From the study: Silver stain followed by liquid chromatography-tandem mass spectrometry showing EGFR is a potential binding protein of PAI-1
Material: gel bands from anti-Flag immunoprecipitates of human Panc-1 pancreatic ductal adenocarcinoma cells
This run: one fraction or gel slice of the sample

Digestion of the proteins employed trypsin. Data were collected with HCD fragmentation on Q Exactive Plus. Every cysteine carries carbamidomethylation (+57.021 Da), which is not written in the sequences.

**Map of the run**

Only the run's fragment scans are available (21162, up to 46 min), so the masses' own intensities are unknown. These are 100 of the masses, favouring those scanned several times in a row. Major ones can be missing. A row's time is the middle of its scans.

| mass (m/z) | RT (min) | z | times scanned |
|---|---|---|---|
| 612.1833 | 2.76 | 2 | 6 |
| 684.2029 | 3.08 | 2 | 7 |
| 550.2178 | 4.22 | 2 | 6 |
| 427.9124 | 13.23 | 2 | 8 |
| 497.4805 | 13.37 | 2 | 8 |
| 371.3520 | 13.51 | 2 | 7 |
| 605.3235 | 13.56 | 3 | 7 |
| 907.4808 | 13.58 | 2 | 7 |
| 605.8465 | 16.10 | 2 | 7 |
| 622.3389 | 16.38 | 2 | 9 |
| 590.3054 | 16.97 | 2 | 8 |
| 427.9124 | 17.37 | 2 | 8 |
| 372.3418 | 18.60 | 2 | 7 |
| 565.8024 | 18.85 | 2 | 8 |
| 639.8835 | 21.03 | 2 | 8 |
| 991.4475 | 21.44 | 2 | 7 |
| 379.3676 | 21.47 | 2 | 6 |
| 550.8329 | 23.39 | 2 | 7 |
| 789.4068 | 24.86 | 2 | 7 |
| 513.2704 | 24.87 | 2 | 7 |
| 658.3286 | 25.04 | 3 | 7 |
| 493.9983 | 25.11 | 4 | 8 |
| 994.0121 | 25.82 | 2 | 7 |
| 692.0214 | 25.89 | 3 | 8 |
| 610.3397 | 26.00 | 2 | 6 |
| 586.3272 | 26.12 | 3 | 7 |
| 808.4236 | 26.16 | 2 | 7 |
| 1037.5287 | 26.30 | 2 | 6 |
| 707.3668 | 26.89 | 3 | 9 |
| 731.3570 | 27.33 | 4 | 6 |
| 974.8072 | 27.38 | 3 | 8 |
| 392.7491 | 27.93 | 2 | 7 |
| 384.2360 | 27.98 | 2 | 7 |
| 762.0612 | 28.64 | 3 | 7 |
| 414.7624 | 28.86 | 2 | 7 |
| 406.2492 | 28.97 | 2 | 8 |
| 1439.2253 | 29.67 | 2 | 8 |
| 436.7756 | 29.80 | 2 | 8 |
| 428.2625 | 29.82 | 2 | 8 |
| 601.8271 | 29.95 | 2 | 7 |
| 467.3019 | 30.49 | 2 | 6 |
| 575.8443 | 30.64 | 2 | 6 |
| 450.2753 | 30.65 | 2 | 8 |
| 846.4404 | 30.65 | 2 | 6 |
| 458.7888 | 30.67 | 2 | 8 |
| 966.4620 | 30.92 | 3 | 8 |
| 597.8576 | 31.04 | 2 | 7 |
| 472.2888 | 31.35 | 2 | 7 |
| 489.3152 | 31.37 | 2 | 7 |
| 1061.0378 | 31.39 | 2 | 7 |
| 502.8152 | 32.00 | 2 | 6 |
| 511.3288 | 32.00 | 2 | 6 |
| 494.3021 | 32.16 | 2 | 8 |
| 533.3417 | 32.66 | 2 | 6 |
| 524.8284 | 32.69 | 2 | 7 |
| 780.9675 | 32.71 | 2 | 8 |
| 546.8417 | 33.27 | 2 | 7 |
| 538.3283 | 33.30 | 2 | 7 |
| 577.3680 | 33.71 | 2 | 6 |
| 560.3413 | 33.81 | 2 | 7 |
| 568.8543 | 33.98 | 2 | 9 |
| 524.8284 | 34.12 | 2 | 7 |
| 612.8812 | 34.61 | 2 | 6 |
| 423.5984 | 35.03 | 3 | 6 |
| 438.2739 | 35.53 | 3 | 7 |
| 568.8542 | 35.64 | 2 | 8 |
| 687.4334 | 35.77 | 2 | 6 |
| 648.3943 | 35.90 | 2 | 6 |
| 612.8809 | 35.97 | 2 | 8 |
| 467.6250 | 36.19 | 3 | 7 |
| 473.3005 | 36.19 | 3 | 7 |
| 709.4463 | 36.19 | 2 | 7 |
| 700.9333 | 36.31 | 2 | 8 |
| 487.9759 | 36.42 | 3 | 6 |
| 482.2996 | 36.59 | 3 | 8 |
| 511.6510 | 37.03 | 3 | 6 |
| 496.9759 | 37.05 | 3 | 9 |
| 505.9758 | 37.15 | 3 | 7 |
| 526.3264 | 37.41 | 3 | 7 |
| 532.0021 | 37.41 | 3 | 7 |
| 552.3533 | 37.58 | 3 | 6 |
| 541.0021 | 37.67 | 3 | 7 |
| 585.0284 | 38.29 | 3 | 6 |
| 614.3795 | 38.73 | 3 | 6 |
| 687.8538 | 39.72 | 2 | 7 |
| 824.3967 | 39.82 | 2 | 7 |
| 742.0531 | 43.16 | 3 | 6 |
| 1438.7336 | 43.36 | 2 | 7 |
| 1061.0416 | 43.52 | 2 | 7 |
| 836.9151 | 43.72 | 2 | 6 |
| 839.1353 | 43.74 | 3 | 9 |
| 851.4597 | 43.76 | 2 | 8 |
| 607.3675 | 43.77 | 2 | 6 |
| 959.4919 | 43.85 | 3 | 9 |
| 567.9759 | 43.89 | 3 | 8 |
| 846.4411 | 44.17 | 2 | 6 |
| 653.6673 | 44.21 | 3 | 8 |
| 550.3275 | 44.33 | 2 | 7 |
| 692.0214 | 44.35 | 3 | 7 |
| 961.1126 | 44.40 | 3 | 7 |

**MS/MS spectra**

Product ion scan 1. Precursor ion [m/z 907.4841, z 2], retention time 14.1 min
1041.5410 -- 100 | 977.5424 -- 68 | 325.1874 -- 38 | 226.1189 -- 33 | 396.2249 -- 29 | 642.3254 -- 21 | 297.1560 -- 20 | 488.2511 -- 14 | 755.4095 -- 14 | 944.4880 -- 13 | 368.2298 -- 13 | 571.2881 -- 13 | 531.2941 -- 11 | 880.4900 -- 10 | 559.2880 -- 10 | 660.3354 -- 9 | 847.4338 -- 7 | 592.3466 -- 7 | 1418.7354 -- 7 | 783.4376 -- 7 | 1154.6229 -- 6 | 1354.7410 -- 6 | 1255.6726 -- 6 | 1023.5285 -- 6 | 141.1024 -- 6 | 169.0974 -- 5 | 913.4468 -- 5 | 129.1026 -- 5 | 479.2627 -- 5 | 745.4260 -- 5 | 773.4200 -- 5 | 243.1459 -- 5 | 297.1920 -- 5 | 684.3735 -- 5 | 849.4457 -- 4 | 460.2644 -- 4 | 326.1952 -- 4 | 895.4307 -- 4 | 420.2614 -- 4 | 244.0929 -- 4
Peak labels: 847.4338 (y7) | 944.4880 (y8) | 1041.5410 (y9) | 1154.6229 (y10) | 1255.6726 (y11) | 1418.7354 (y12) | 169.0974 (b2) | 297.1560 (b3) | 396.2249 (b4) | 559.2880 (b5) | 660.3354 (b6) | 773.4200 (b7) | 129.1026 (y1-H2O) | 783.4376 (y7-CH4SO) | 880.4900 (y8-CH4SO) | 977.5424 (y9-CH4SO) | 1023.5285 (y9-H2O) | 1354.7410 (y12-CH4SO) | 642.3254 (b6-H2O) | 755.4095 (b7-H2O) | 141.1024 (a2) | 368.2298 (a4) | 531.2941 (a5) | 745.4260 (a7) | 226.1189 (int PQ) | 325.1874 (int PQV) | 420.2614 (int PPPK) | 488.2511 (int PQVY)
Proposed sequence: APQVYTIPPPKEQM(ox)AK
Confidence: firm

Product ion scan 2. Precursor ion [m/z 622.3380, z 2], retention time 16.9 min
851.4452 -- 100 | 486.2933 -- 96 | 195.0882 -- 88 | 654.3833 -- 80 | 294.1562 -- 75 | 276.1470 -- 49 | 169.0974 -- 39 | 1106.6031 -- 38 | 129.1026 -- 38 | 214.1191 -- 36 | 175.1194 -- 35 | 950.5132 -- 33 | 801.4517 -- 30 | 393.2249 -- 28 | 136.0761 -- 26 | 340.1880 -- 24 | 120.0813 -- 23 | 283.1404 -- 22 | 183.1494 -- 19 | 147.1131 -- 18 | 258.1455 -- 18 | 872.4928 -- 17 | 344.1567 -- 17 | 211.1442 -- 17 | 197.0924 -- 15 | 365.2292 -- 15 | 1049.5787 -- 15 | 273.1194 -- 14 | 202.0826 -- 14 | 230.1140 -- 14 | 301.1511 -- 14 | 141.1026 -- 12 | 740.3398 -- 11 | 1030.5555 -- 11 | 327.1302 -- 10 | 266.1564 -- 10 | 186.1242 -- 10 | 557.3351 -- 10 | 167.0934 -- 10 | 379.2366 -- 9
Peak labels: 175.1194 (y1) | 851.4452 (y7) | 950.5132 (y8) | 1049.5787 (y9) | 1106.6031 (y10) | 195.0882 (b2) | 294.1562 (b3) | 393.2249 (b4) | 276.1470 (b3-H2O) | 167.0934 (a2) | 365.2292 (a4) | 183.1494 (int PL-CO) | 211.1442 (int PL) | 136.0761 (immonium Y)
Proposed sequence: HGVVPLATYMR
Confidence: good
From: Large ribosomal subunit protein eL21 (RPL21, P46778)

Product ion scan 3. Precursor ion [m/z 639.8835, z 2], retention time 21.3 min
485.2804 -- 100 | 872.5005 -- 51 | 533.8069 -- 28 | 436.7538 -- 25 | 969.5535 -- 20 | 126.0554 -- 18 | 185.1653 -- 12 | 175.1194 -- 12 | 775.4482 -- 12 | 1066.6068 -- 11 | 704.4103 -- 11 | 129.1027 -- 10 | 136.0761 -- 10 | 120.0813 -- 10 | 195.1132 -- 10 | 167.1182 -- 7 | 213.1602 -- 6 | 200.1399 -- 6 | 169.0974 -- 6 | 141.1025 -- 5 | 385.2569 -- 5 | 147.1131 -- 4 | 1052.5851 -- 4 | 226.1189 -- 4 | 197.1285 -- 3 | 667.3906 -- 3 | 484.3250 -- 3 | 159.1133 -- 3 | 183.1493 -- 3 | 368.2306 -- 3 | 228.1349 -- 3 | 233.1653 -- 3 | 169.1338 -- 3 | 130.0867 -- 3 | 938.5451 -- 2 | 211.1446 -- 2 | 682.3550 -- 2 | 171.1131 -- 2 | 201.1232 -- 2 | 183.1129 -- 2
Peak labels: 175.1194 (y1) | 385.2569 (y3) | 484.3250 (y4) | 704.4103 (y6) | 775.4482 (y7) | 872.5005 (y8) | 436.7538 (y8 2+) | 969.5535 (y9) | 485.2804 (y9 2+) | 1066.6068 (y10) | 533.8069 (y10 2+) | 213.1602 (b2) | 368.2306 (y3-NH3) | 185.1653 (a2) | 141.1025 (int PA-CO) | 167.1182 (int PP-CO) | 169.0974 (int PA) | 169.1338 (int VP-CO) | 183.1493 (int LP-CO) | 195.1132 (int PP) | 197.1285 (int VP) | 211.1446 (int LP) | 226.1189 (int PAG) | 136.0761 (immonium Y)
Proposed sequence: VLPPPAGYVPIR
Confidence: firm
From: Splicing factor 3B subunit 1 (SF3B1, O75533)

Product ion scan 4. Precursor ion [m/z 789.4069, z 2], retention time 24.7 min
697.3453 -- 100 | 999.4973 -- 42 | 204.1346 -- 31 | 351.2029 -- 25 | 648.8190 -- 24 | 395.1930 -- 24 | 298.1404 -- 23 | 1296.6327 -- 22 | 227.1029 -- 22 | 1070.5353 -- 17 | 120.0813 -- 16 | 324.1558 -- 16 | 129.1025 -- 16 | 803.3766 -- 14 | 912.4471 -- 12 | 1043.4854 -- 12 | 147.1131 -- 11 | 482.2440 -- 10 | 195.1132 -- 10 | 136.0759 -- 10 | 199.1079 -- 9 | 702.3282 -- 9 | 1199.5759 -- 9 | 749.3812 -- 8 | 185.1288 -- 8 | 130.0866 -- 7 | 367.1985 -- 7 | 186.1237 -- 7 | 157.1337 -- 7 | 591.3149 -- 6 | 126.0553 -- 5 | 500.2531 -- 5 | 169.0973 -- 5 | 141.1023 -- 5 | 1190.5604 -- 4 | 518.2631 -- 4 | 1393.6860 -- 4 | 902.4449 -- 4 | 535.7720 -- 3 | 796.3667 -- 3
Peak labels: 147.1131 (y1) | 204.1346 (y2) | 351.2029 (y3) | 482.2440 (y4) | 702.3282 (y6) | 803.3766 (y7) | 902.4449 (y8) | 999.4973 (y9) | 500.2531 (y9 2+) | 1070.5353 (y10) | 535.7720 (y10 2+) | 1199.5759 (y11) | 1296.6327 (y12) | 648.8190 (y12 2+) | 1393.6860 (y13) | 697.3453 (y13 2+) | 185.1288 (b2) | 129.1025 (y1-H2O) | 130.0866 (y1-NH3) | 186.1237 (y2-H2O) | 157.1337 (a2) | 141.1023 (int AP-CO) | 169.0973 (int AP) | 195.1132 (int PP) | 199.1079 (int PE-CO) | 227.1029 (int PE) | 298.1404 (int PEA) | 324.1558 (int PPE) | 395.1930 (int APPE) | 518.2631 (int PVTGY) | 591.3149 (int PPEAPV) | 120.0813 (immonium F) | 136.0759 (immonium Y)
Proposed sequence: IAPPEAPVTGYMFGK
Confidence: firm
From: Poly [ADP-ribose] polymerase 1 (PARP1, P09874)

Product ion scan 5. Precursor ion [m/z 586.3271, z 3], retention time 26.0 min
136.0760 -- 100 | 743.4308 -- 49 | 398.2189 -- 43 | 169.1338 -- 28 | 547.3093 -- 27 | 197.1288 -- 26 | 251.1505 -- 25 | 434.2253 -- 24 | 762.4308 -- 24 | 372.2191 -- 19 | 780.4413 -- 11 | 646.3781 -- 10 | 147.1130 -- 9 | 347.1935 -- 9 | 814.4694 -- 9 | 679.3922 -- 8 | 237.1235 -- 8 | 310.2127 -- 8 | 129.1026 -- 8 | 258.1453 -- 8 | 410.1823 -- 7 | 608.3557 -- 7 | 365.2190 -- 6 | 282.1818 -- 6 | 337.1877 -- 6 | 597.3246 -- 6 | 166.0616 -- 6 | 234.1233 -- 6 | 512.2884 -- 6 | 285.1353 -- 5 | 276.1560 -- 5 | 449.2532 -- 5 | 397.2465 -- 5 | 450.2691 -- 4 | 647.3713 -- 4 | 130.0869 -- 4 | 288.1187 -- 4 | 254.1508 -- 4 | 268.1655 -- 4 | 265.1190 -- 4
Peak labels: 147.1130 (y1) | 276.1560 (y2) | 347.1935 (y3) | 434.2253 (y4) | 547.3093 (y5) | 646.3781 (y6) | 743.4308 (y7) | 372.2191 (y7 2+) | 814.4694 (y8) | 251.1505 (b2) | 398.2189 (b3) | 608.3557 (b5) | 679.3922 (b6) | 780.4413 (b7) | 129.1026 (y1-H2O) | 130.0869 (y1-NH3) | 258.1453 (y2-H2O) | 762.4308 (b7-H2O) | 169.1338 (int PV-CO) | 197.1288 (int PV) | 237.1235 (int TY-CO) | 265.1190 (int TY) | 268.1655 (int APV) | 282.1818 (int PLA) | 285.1353 (int HF) | 288.1187 (int SAE) | 310.2127 (int PVI) | 397.2465 (int PVIS) | 597.3246 (int PVISAE) | 136.0760 (immonium Y)
Proposed sequence: IHFPLATYAPVISAEK
Confidence: firm
From: Tubulin alpha-1A chain (TUBA1A, Q71U36) (or a close relative)

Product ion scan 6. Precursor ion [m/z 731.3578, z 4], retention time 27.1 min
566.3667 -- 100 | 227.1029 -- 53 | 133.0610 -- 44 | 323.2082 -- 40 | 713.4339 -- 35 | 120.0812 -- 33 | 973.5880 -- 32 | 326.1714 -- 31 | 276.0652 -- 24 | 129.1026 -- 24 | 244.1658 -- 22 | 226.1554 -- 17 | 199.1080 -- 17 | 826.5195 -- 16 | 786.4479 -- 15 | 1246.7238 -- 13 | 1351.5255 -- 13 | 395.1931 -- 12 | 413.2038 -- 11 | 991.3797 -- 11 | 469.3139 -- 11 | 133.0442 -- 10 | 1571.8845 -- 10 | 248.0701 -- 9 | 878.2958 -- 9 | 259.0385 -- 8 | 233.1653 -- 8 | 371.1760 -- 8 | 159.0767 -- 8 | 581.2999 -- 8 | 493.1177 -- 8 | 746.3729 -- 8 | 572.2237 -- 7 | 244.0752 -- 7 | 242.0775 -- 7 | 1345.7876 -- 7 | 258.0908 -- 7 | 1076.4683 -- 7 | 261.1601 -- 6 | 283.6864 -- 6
Peak labels: 244.1658 (y2) | 469.3139 (y4) | 566.3667 (y5) | 283.6864 (y5 2+) | 713.4339 (y6) | 826.5195 (y7) | 973.5880 (y8) | 1246.7238 (y11) | 1345.7876 (y12) | 1571.8845 (y14) | 786.4479 (y14 2+) | 276.0652 (b2) | 493.1177 (b4) | 878.2958 (b7) | 991.3797 (b8) | 1351.5255 (b11) | 129.1026 (y1-H2O) | 226.1554 (y2-H2O) | 248.0701 (a2) | 199.1080 (int PE-CO) | 227.1029 (int PE) | 233.1653 (int FI-CO) | 258.0908 (int PC) | 261.1601 (int FI) | 323.2082 (int PPK) | 326.1714 (int VPE) | 371.1760 (int PCI) | 413.2038 (int PEVS) | 120.0812 (immonium F) | 133.0442 (immonium C(cam))
Proposed sequence: DCGCKPCICTVPEVSSVFIFPPKPK
Confidence: firm

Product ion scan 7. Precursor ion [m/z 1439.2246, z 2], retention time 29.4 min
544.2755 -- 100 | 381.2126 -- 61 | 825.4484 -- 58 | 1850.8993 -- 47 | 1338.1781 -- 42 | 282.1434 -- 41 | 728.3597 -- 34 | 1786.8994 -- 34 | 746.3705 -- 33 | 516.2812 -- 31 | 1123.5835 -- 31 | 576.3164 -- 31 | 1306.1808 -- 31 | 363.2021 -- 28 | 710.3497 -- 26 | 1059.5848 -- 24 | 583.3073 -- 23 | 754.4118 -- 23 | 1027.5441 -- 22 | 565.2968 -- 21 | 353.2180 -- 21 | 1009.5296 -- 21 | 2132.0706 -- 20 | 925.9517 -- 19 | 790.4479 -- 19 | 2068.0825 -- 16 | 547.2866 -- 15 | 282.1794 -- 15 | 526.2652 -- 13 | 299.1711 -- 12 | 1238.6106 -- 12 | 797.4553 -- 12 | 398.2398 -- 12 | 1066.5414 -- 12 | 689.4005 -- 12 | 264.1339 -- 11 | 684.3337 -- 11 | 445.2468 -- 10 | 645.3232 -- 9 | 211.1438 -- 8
Peak labels: 576.3164 (y5) | 689.4005 (y6) | 790.4479 (y7) | 1123.5835 (y10) | 1238.6106 (y11) | 1850.8993 (y18) | 925.9517 (y18 2+) | 2132.0706 (y21) | 1066.5414 (y21 2+) | 1338.1781 (y26 2+) | 583.3073 (b6) | 746.3705 (b7) | 1027.5441 (b10) | 1059.5848 (y10-CH4SO) | 1786.8994 (y18-CH4SO) | 2068.0825 (y21-CH4SO) | 1306.1808 (y26-CH4SO 2+) | 282.1434 (b3-H2O) | 565.2968 (b6-H2O) | 728.3597 (b7-H2O) | 1009.5296 (b10-H2O) | 211.1438 (int PL) | 282.1794 (int PLA) | 381.2126 (int PPSV) | 445.2468 (int YPLA) | 544.2755 (int PPSVY)
Proposed sequence: TTPPSVYPLAPGSAAQTN(deam)SM(ox)VTLGCLVK
Confidence: good

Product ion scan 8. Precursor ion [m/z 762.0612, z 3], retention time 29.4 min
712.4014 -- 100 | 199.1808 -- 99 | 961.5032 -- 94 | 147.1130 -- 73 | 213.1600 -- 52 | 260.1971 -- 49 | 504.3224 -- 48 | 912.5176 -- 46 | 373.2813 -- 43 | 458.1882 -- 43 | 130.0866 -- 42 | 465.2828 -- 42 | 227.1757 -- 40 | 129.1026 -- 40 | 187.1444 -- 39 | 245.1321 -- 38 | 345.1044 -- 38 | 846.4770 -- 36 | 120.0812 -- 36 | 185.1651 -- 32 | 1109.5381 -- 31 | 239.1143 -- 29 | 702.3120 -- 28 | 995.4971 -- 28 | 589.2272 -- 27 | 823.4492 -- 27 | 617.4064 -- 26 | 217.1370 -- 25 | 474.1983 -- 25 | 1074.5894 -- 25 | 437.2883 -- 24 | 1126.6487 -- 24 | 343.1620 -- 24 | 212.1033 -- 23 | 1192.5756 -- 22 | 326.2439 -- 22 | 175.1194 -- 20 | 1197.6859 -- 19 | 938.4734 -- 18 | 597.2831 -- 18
Peak labels: 147.1130 (y1) | 260.1971 (y2) | 373.2813 (y3) | 187.1444 (y3 2+) | 504.3224 (y4) | 617.4064 (y5) | 846.4770 (y7) | 961.5032 (y8) | 1074.5894 (y9) | 227.1757 (b2) | 465.2828 (b4) | 823.4492 (b7) | 938.4734 (b8) | 995.4971 (b9) | 1109.5381 (b10) | 129.1026 (y1-H2O) | 130.0866 (y1-NH3) | 1192.5756 (b11-H2O) | 597.2831 (b11-NH3 2+) | 199.1808 (a2) | 437.2883 (a4) | 212.1033 (int PN) | 217.1370 (int IM-CO) | 239.1143 (int TH) | 245.1321 (int IM) | 343.1620 (int LDN) | 345.1044 (int DND) | 458.1882 (int LDND) | 474.1983 (int PNFN(deam)) | 120.0812 (immonium F)
Proposed sequence: IITHPNFN(deam)GNTLDNDIMLIK
Confidence: firm
From: Trypsin (P00761, Sus scrofa), a common contaminant

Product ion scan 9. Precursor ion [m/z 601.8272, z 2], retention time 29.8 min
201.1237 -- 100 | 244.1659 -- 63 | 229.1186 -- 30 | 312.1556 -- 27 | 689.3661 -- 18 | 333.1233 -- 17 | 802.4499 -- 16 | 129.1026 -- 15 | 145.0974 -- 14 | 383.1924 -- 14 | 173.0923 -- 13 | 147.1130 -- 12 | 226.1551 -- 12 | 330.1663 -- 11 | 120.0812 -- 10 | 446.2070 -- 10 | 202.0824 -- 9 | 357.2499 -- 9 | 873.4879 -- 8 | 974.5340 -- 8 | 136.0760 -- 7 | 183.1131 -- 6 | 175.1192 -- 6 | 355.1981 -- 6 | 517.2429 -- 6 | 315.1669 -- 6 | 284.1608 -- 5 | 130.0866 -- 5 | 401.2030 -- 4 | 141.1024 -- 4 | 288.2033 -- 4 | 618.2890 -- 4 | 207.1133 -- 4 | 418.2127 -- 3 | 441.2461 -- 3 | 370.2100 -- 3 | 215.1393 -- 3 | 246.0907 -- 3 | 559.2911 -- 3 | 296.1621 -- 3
Peak labels: 147.1130 (y1) | 244.1659 (y2) | 357.2499 (y3) | 689.3661 (y6) | 802.4499 (y7) | 873.4879 (y8) | 974.5340 (y9) | 229.1186 (b2) | 330.1663 (b3) | 401.2030 (b4) | 129.1026 (y1-H2O) | 130.0866 (y1-NH3) | 226.1551 (y2-H2O) | 312.1556 (b3-H2O) | 383.1924 (b4-H2O) | 201.1237 (a2) | 145.0974 (int TA-CO) | 173.0923 (int TA) | 202.0824 (int SN) | 215.1393 (int LT) | 246.0907 (int NM) | 315.1669 (int LSN) | 333.1233 (int SNM) | 446.2070 (int LSNM)
Proposed sequence: DLTALSNMLPK
Confidence: firm
From: Aminopeptidase N (ANPEP, P15144)

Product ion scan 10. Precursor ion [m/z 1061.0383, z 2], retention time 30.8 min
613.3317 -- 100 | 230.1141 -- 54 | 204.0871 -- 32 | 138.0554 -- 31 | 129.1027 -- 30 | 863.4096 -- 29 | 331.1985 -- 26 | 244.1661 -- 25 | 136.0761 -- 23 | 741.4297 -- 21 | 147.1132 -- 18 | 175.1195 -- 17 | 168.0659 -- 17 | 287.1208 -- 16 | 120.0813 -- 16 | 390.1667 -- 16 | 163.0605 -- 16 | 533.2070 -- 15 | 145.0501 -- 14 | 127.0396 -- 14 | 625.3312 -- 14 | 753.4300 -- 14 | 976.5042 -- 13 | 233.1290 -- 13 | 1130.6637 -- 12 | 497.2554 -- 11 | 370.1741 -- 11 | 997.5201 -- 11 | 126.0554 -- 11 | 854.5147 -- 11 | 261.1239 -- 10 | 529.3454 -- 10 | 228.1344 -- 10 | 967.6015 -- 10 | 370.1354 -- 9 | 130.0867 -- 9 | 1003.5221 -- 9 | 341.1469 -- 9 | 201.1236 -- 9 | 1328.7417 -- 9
Peak labels: 287.1208 (y2) | 497.2554 (y4) | 976.5042 (y8) | 341.1469 (b4-H2O)
Proposed sequence: EAASLTSLADSVHLQTPLHM
Confidence: tentative
From: Rabankyrin-5 (ANKFY1, Q9P2R3), if the peptide is right

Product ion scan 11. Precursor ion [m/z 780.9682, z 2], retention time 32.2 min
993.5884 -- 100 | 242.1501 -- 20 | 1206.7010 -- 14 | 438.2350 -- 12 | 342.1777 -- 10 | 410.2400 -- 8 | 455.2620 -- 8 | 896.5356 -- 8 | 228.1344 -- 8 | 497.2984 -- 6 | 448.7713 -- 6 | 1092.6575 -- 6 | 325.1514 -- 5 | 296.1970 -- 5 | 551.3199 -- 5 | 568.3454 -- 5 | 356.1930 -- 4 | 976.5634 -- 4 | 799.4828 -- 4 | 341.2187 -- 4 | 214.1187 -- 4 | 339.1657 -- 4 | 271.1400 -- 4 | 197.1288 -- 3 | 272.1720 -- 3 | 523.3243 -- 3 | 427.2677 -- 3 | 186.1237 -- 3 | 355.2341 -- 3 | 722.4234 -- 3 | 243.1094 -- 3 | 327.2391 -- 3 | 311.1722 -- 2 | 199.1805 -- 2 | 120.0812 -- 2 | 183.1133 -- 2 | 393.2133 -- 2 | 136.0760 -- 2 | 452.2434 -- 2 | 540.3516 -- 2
Peak labels: 272.1720 (y2) | 799.4828 (y7) | 896.5356 (y8) | 448.7713 (y8 2+) | 993.5884 (y9) | 497.2984 (y9 2+) | 1092.6575 (y10) | 1206.7010 (y11) | 242.1501 (b3) | 355.2341 (b4) | 568.3454 (b6) | 976.5634 (y9-NH3) | 551.3199 (b6-NH3) | 327.2391 (a4) | 540.3516 (a6) | 186.1237 (int NV-CO) | 197.1288 (int VP) | 214.1187 (int NV) | 228.1344 (int IN) | 311.1722 (int NVP) | 341.2187 (int LIN) | 455.2620 (int PPFL) | 120.0812 (immonium F)
Proposed sequence: GALINVPPPFLGLPR
Confidence: firm
From: Valine--tRNA ligase (VARS1, P26640)

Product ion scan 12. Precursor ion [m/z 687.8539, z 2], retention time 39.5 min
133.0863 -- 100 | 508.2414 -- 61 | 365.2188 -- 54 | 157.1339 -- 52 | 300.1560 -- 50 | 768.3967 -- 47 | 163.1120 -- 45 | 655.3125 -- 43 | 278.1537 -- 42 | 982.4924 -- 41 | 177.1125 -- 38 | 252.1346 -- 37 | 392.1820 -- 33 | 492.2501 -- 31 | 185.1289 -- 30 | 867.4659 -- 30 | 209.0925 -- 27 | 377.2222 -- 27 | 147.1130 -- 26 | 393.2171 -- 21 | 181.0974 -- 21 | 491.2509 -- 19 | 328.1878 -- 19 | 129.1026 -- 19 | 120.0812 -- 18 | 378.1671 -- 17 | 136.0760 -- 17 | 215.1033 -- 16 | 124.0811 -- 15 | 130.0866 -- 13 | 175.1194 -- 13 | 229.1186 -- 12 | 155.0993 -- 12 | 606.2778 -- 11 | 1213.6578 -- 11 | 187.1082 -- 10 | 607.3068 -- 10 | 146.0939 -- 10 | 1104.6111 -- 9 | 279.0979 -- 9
Peak labels: 147.1130 (y1) | 278.1537 (y2) | 377.2222 (y3) | 492.2501 (y4) | 655.3125 (y5) | 768.3967 (y6) | 867.4659 (y7) | 982.4924 (y8) | 209.0925 (b2) | 393.2171 (b4) | 508.2414 (b5) | 607.3068 (b6) | 129.1026 (y1-H2O) | 130.0866 (y1-NH3) | 181.0974 (a2) | 252.1346 (a3) | 365.2188 (a4) | 157.1339 (int AL-CO) | 185.1289 (int AL) | 187.1082 (int DV-CO) | 215.1033 (int DV) | 229.1186 (int LD) | 279.0979 (int YD) | 300.1560 (int ALD) | 328.1878 (int LDV) | 378.1671 (int YDV) | 392.1820 (int LYD) | 491.2509 (int DVLY) | 136.0760 (immonium Y)
Proposed sequence: (pyro)-QPALDVLYDVMK
Confidence: firm
From: Eukaryotic translation initiation factor 3 subunit A (EIF3A, Q14152)

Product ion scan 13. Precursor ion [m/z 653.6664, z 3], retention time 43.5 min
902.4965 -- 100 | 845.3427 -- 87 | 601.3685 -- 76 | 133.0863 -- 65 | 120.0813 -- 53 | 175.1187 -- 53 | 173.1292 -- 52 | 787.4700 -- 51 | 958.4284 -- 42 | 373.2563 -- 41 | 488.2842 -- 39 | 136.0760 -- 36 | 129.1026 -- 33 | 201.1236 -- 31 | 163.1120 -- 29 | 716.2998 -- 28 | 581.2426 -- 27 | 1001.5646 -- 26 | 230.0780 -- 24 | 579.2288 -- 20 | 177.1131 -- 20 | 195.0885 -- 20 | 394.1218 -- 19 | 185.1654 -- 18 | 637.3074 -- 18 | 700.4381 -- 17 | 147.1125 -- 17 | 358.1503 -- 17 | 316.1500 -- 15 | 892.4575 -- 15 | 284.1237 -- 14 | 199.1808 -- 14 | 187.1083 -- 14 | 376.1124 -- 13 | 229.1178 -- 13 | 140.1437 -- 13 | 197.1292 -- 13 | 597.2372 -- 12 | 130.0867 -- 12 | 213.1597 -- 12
Peak labels: 175.1187 (y1) | 373.2563 (y3) | 488.2842 (y4) | 601.3685 (y5) | 700.4381 (y6) | 787.4700 (y7) | 902.4965 (y8) | 1001.5646 (y9) | 195.0885 (b2) | 358.1503 (b3) | 716.2998 (b7) | 845.3427 (b8) | 958.4284 (b9) | 185.1654 (int LV-CO) | 187.1083 (int SV) | 201.1236 (int LD-CO) | 213.1597 (int LV) | 229.1178 (int LD) | 136.0760 (immonium Y)
Proposed sequence: GHYTEGAELVDSVLDVVR
Confidence: firm
From: Tubulin beta chain (TUBB, P07437) (or a close relative)

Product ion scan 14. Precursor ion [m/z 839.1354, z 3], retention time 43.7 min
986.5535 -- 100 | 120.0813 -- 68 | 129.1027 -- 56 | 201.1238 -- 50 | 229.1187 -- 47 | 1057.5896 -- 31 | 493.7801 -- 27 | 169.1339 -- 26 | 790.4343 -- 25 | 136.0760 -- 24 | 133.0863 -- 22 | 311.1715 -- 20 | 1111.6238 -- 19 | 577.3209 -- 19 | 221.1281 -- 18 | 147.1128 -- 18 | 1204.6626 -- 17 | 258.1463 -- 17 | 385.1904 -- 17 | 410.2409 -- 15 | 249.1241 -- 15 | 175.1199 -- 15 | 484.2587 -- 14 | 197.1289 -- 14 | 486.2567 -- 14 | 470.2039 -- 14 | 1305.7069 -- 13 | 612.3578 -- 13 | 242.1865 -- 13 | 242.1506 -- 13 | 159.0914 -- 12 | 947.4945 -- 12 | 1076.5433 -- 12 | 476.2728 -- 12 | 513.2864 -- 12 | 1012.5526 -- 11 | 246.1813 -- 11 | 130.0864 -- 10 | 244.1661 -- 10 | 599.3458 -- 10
Peak labels: 147.1128 (y1) | 246.1813 (y2) | 476.2728 (y4) | 577.3209 (y5) | 790.4343 (y7) | 986.5535 (y9) | 493.7801 (y9 2+) | 1057.5896 (y10) | 1204.6626 (y11) | 1305.7069 (y12) | 229.1187 (b2) | 486.2567 (b5) | 599.3458 (b6) | 1012.5526 (b10) | 1111.6238 (b11) | 129.1027 (y1-H2O) | 130.0864 (y1-NH3) | 201.1238 (a2) | 169.1339 (int PV-CO) | 197.1289 (int PV) | 221.1281 (int TF-CO) | 242.1865 (int LK) | 249.1241 (int TF) | 258.1463 (int TGV) | 311.1715 (int PVN) | 385.1904 (int PGMV) | 410.2409 (int PVNV) | 484.2587 (int PGMVV) | 120.0813 (immonium F)
Proposed sequence: VETGVLKPGMVVTFAPVNVTTEVK
Confidence: firm
From: Elongation factor 1-alpha 1 (EEF1A1, P68104) (or a close relative)

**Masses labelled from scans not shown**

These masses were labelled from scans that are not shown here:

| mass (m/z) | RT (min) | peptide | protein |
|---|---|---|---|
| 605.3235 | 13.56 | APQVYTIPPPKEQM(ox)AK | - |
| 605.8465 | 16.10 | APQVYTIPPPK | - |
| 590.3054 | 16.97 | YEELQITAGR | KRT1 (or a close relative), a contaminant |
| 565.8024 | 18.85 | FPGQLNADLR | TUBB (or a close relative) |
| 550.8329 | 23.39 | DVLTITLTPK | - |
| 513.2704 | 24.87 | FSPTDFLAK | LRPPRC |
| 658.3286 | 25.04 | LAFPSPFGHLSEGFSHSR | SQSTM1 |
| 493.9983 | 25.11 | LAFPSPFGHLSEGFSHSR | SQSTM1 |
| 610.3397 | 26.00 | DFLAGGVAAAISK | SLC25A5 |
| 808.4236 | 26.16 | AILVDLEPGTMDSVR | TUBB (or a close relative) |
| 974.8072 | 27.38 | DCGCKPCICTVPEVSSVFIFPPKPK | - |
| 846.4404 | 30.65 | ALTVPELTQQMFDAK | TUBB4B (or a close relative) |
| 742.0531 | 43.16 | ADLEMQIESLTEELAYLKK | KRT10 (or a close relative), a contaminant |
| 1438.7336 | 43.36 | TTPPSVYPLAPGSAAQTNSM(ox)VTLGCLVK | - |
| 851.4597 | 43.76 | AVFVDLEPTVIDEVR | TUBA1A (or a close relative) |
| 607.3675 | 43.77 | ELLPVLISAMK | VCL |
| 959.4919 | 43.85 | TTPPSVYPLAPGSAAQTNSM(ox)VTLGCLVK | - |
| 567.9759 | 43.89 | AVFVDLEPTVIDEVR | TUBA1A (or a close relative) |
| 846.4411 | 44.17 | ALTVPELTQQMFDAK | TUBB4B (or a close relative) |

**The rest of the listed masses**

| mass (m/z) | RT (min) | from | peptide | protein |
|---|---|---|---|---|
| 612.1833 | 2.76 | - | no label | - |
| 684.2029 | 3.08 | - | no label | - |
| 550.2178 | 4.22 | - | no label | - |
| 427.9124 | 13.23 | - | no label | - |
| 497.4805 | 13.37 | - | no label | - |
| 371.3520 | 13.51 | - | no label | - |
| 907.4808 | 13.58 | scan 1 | APQVYTIPPPKEQM(ox)AK | - |
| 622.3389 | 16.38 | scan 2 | HGVVPLATYMR | RPL21 |
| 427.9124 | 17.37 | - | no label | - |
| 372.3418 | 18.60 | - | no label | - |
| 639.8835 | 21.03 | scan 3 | VLPPPAGYVPIR | SF3B1 |
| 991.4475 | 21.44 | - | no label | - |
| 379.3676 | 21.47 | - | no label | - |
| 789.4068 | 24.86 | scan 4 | IAPPEAPVTGYMFGK | PARP1 |
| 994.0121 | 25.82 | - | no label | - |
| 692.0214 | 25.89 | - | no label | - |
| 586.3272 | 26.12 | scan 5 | IHFPLATYAPVISAEK | TUBA1A (or a close relative) |
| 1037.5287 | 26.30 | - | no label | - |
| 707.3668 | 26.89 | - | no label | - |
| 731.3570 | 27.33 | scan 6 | DCGCKPCICTVPEVSSVFIFPPKPK | - |
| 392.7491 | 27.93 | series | probably a PEG-type polymer or detergent, one of a series 44.026 Da apart in neutral mass | - |
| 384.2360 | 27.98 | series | probably a PEG-type polymer or detergent, one of a series 44.026 Da apart in neutral mass | - |
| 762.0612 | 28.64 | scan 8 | IITHPNFN(deam)GNTLDNDIMLIK | Trypsin (P00761) of Sus scrofa, a contaminant |
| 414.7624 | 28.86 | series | probably a PEG-type polymer or detergent, one of a series 44.026 Da apart in neutral mass | - |
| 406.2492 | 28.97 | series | probably a PEG-type polymer or detergent, one of a series 44.026 Da apart in neutral mass | - |
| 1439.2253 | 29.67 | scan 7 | TTPPSVYPLAPGSAAQTN(deam)SM(ox)VTLGCLVK | - |
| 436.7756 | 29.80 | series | probably a PEG-type polymer or detergent, one of a series 44.026 Da apart in neutral mass | - |
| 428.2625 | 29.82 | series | probably a PEG-type polymer or detergent, one of a series 44.026 Da apart in neutral mass | - |
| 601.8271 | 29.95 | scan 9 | DLTALSNMLPK | ANPEP |
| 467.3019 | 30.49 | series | probably a PEG-type polymer or detergent, one of a series 44.026 Da apart in neutral mass | - |
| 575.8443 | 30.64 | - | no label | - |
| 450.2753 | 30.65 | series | probably a PEG-type polymer or detergent, one of a series 44.026 Da apart in neutral mass | - |
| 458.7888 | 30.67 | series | probably a PEG-type polymer or detergent, one of a series 44.026 Da apart in neutral mass | - |
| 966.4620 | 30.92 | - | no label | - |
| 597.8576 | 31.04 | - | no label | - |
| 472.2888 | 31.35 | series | probably a PEG-type polymer or detergent, one of a series 44.026 Da apart in neutral mass | - |
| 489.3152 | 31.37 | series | probably a PEG-type polymer or detergent, one of a series 44.026 Da apart in neutral mass | - |
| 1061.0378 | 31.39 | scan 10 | EAASLTSLADSVHLQTPLHM (uncertain) | ANKFY1, if the peptide is right |
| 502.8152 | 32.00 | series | probably a PEG-type polymer or detergent, one of a series 44.026 Da apart in neutral mass | - |
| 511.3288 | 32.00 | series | probably a PEG-type polymer or detergent, one of a series 44.026 Da apart in neutral mass | - |
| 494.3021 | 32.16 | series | probably a PEG-type polymer or detergent, one of a series 44.026 Da apart in neutral mass | - |
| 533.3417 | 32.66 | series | probably a PEG-type polymer or detergent, one of a series 44.026 Da apart in neutral mass | - |
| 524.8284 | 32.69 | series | probably a PEG-type polymer or detergent, one of a series 44.026 Da apart in neutral mass | - |
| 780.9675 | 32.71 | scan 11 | GALINVPPPFLGLPR | VARS1 |
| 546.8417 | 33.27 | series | probably a PEG-type polymer or detergent, one of a series 44.026 Da apart in neutral mass | - |
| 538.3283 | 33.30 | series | probably a PEG-type polymer or detergent, one of a series 44.026 Da apart in neutral mass | - |
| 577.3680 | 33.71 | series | probably a PEG-type polymer or detergent, one of a series 44.026 Da apart in neutral mass | - |
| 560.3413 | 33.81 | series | probably a PEG-type polymer or detergent, one of a series 44.026 Da apart in neutral mass | - |
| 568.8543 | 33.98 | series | probably a PEG-type polymer or detergent, one of a series 44.026 Da apart in neutral mass | - |
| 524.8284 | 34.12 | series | probably a PEG-type polymer or detergent, one of a series 44.026 Da apart in neutral mass | - |
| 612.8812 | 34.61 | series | probably a PEG-type polymer or detergent, one of a series 44.026 Da apart in neutral mass | - |
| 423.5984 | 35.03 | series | probably a PEG-type polymer or detergent, one of a series 44.026 Da apart in neutral mass | - |
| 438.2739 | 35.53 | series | probably a PEG-type polymer or detergent, one of a series 44.026 Da apart in neutral mass | - |
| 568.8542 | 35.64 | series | probably a PEG-type polymer or detergent, one of a series 44.026 Da apart in neutral mass | - |
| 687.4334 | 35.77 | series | probably a PEG-type polymer or detergent, one of a series 44.026 Da apart in neutral mass | - |
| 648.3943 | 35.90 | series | probably a PEG-type polymer or detergent, one of a series 44.026 Da apart in neutral mass | - |
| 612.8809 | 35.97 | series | probably a PEG-type polymer or detergent, one of a series 44.026 Da apart in neutral mass | - |
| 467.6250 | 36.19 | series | probably a PEG-type polymer or detergent, one of a series 44.026 Da apart in neutral mass | - |
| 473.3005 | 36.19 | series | probably a PEG-type polymer or detergent, one of a series 44.026 Da apart in neutral mass | - |
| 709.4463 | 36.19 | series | probably a PEG-type polymer or detergent, one of a series 44.026 Da apart in neutral mass | - |
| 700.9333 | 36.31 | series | probably a PEG-type polymer or detergent, one of a series 44.026 Da apart in neutral mass | - |
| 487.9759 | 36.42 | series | probably a PEG-type polymer or detergent, one of a series 44.026 Da apart in neutral mass | - |
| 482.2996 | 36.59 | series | probably a PEG-type polymer or detergent, one of a series 44.026 Da apart in neutral mass | - |
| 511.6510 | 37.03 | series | probably a PEG-type polymer or detergent, one of a series 44.026 Da apart in neutral mass | - |
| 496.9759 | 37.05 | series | probably a PEG-type polymer or detergent, one of a series 44.026 Da apart in neutral mass | - |
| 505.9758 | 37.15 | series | probably a PEG-type polymer or detergent, one of a series 44.026 Da apart in neutral mass | - |
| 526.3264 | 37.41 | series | probably a PEG-type polymer or detergent, one of a series 44.026 Da apart in neutral mass | - |
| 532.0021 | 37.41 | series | probably a PEG-type polymer or detergent, one of a series 44.026 Da apart in neutral mass | - |
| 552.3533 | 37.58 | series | probably a PEG-type polymer or detergent, one of a series 44.026 Da apart in neutral mass | - |
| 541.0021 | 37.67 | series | probably a PEG-type polymer or detergent, one of a series 44.026 Da apart in neutral mass | - |
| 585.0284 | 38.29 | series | probably a PEG-type polymer or detergent, one of a series 44.026 Da apart in neutral mass | - |
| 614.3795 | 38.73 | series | probably a PEG-type polymer or detergent, one of a series 44.026 Da apart in neutral mass | - |
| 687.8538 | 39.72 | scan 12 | (pyro)-QPALDVLYDVMK | EIF3A |
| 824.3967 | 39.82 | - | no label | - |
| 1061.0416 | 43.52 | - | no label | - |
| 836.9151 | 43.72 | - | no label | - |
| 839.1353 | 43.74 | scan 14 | VETGVLKPGMVVTFAPVNVTTEVK | EEF1A1 (or a close relative) |
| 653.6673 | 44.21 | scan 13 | GHYTEGAELVDSVLDVVR | TUBB (or a close relative) |
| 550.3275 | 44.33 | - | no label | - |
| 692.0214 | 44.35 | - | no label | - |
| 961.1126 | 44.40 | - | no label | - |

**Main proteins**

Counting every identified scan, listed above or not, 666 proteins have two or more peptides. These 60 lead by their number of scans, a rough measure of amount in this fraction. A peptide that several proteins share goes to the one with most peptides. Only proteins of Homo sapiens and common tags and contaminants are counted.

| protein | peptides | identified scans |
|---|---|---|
| Vinculin (VCL, P18206) | 75 | 256 |
| Tubulin beta chain (TUBB, P07437) | 38 | 232 |
| Leucine-rich PPR motif-containing protein, mitochondrial (LRPPRC, P42704) | 80 | 223 |
| Clathrin heavy chain 1 (CLTC, Q00610) | 81 | 204 |
| Tubulin alpha-1A chain (TUBA1A, Q71U36) (or a close relative) | 28 | 176 |
| Hypoxia up-regulated protein 1 (HYOU1, Q9Y4L1) | 60 | 173 |
| Keratin, type II cytoskeletal 1 (KRT1, P04264), a common contaminant | 45 | 170 |
| Aminopeptidase N (ANPEP, P15144) | 50 | 164 |
| RNA-binding protein 10 (RBM10, P98175) | 48 | 144 |
| ATP-dependent RNA helicase A (DHX9, Q08211) | 50 | 143 |
| Eukaryotic translation initiation factor 3 subunit A (EIF3A, Q14152) | 53 | 137 |
| Keratin, type II cytoskeletal 2 epidermal (KRT2, P35908), a common contaminant | 33 | 122 |
| Ras GTPase-activating-like protein IQGAP1 (IQGAP1, P46940) | 60 | 120 |
| Cullin-associated NEDD8-dissociated protein 1 (CAND1, Q86VP6) | 49 | 115 |
| Ubiquitin-like modifier-activating enzyme 1 (UBA1, P22314) | 38 | 113 |
| Alpha-actinin-4 (ACTN4, O43707) | 47 | 112 |
| Keratin, type I cytoskeletal 10 (KRT10, P13645), a common contaminant | 35 | 112 |
| Elongation factor 1-alpha 1 (EEF1A1, P68104) (or a close relative) | 30 | 110 |
| Coatomer subunit alpha (COPA, P53621) | 52 | 105 |
| Splicing factor 3B subunit 1 (SF3B1, O75533) | 43 | 105 |
| Unconventional myosin-Ic (MYO1C, O00159) | 49 | 104 |
| Valine--tRNA ligase (VARS1, P26640) | 46 | 101 |
| Transcription elongation factor SPT5 (SUPT5H, O00267) | 42 | 101 |
| Microtubule-associated protein 4 (MAP4, P27816) | 49 | 99 |
| OTU domain-containing protein 4 (OTUD4, Q01804) | 43 | 99 |
| Bifunctional glutamate/proline--tRNA ligase (EPRS1, P07814) | 53 | 98 |
| Heterogeneous nuclear ribonucleoprotein U (HNRNPU, Q00839) | 39 | 95 |
| Splicing factor 3B subunit 2 (SF3B2, Q13435) | 35 | 92 |
| Splicing factor 3B subunit 3 (SF3B3, Q15393) | 34 | 92 |
| Poly [ADP-ribose] polymerase 1 (PARP1, P09874) | 36 | 90 |
| Extended synaptotagmin-1 (ESYT1, Q9BSJ8) | 35 | 86 |
| Albumin (ALB, P02769, Bos taurus), a common contaminant | 30 | 86 |
| Vigilin (HDLBP, Q00341) | 40 | 84 |
| Integrin alpha-3 (ITGA3, P26006) | 28 | 83 |
| ATP-citrate synthase (ACLY, P53396) | 41 | 75 |
| Importin-7 (IPO7, O95373) | 28 | 75 |
| Sequestosome-1 (SQSTM1, Q13501) | 19 | 74 |
| Plasminogen activator inhibitor 1 (SERPINE1, P05121) | 21 | 73 |
| FACT complex subunit SPT16 (SUPT16H, Q9Y5B9) | 36 | 72 |
| T-complex protein 1 subunit beta (CCT2, P78371) | 29 | 72 |
| ADP/ATP translocase 2 (SLC25A5, P05141) | 22 | 71 |
| Tyrosine-protein kinase JAK1 (JAK1, P23458) | 38 | 70 |
| Rabankyrin-5 (ANKFY1, Q9P2R3) | 34 | 69 |
| Actin, cytoplasmic 2 (ACTG1, P63261) | 23 | 67 |
| UDP-glucose:glycoprotein glucosyltransferase 1 (UGGT1, Q9NYU2) | 38 | 66 |
| Phosphoribosylformylglycinamidine synthase (PFAS, O15067) | 29 | 66 |
| Exportin-1 (XPO1, O14980) | 32 | 64 |
| Eukaryotic translation initiation factor 3 subunit C-like protein (EIF3CL, B5ME19) (or a close relative) | 27 | 63 |
| Thyroid hormone receptor-associated protein 3 (THRAP3, Q9Y2W1) | 26 | 62 |
| Keratin, type I cytoskeletal 9 (KRT9, P35527), a common contaminant | 19 | 62 |
| Protein flightless-1 homolog (FLII, Q13045) | 32 | 61 |
| DNA damage-binding protein 1 (DDB1, Q16531) | 28 | 61 |
| Band 4.1-like protein 2 (EPB41L2, O43491) | 31 | 60 |
| Importin-5 (IPO5, O00410) | 29 | 60 |
| La-related protein 1 (LARP1, Q6PKG0) | 29 | 60 |
| Probable ATP-dependent RNA helicase DDX46 (DDX46, Q7L014) | 34 | 59 |
| Small ribosomal subunit protein uS3 (RPS3, P23396) | 22 | 59 |
| Elongation factor 2 (EEF2, P13639) | 30 | 57 |
| Heat shock protein HSP 90-beta (HSP90AB1, P08238) | 29 | 57 |
| Leucine--tRNA ligase, cytoplasmic (LARS1, Q9P2J5) | 34 | 56 |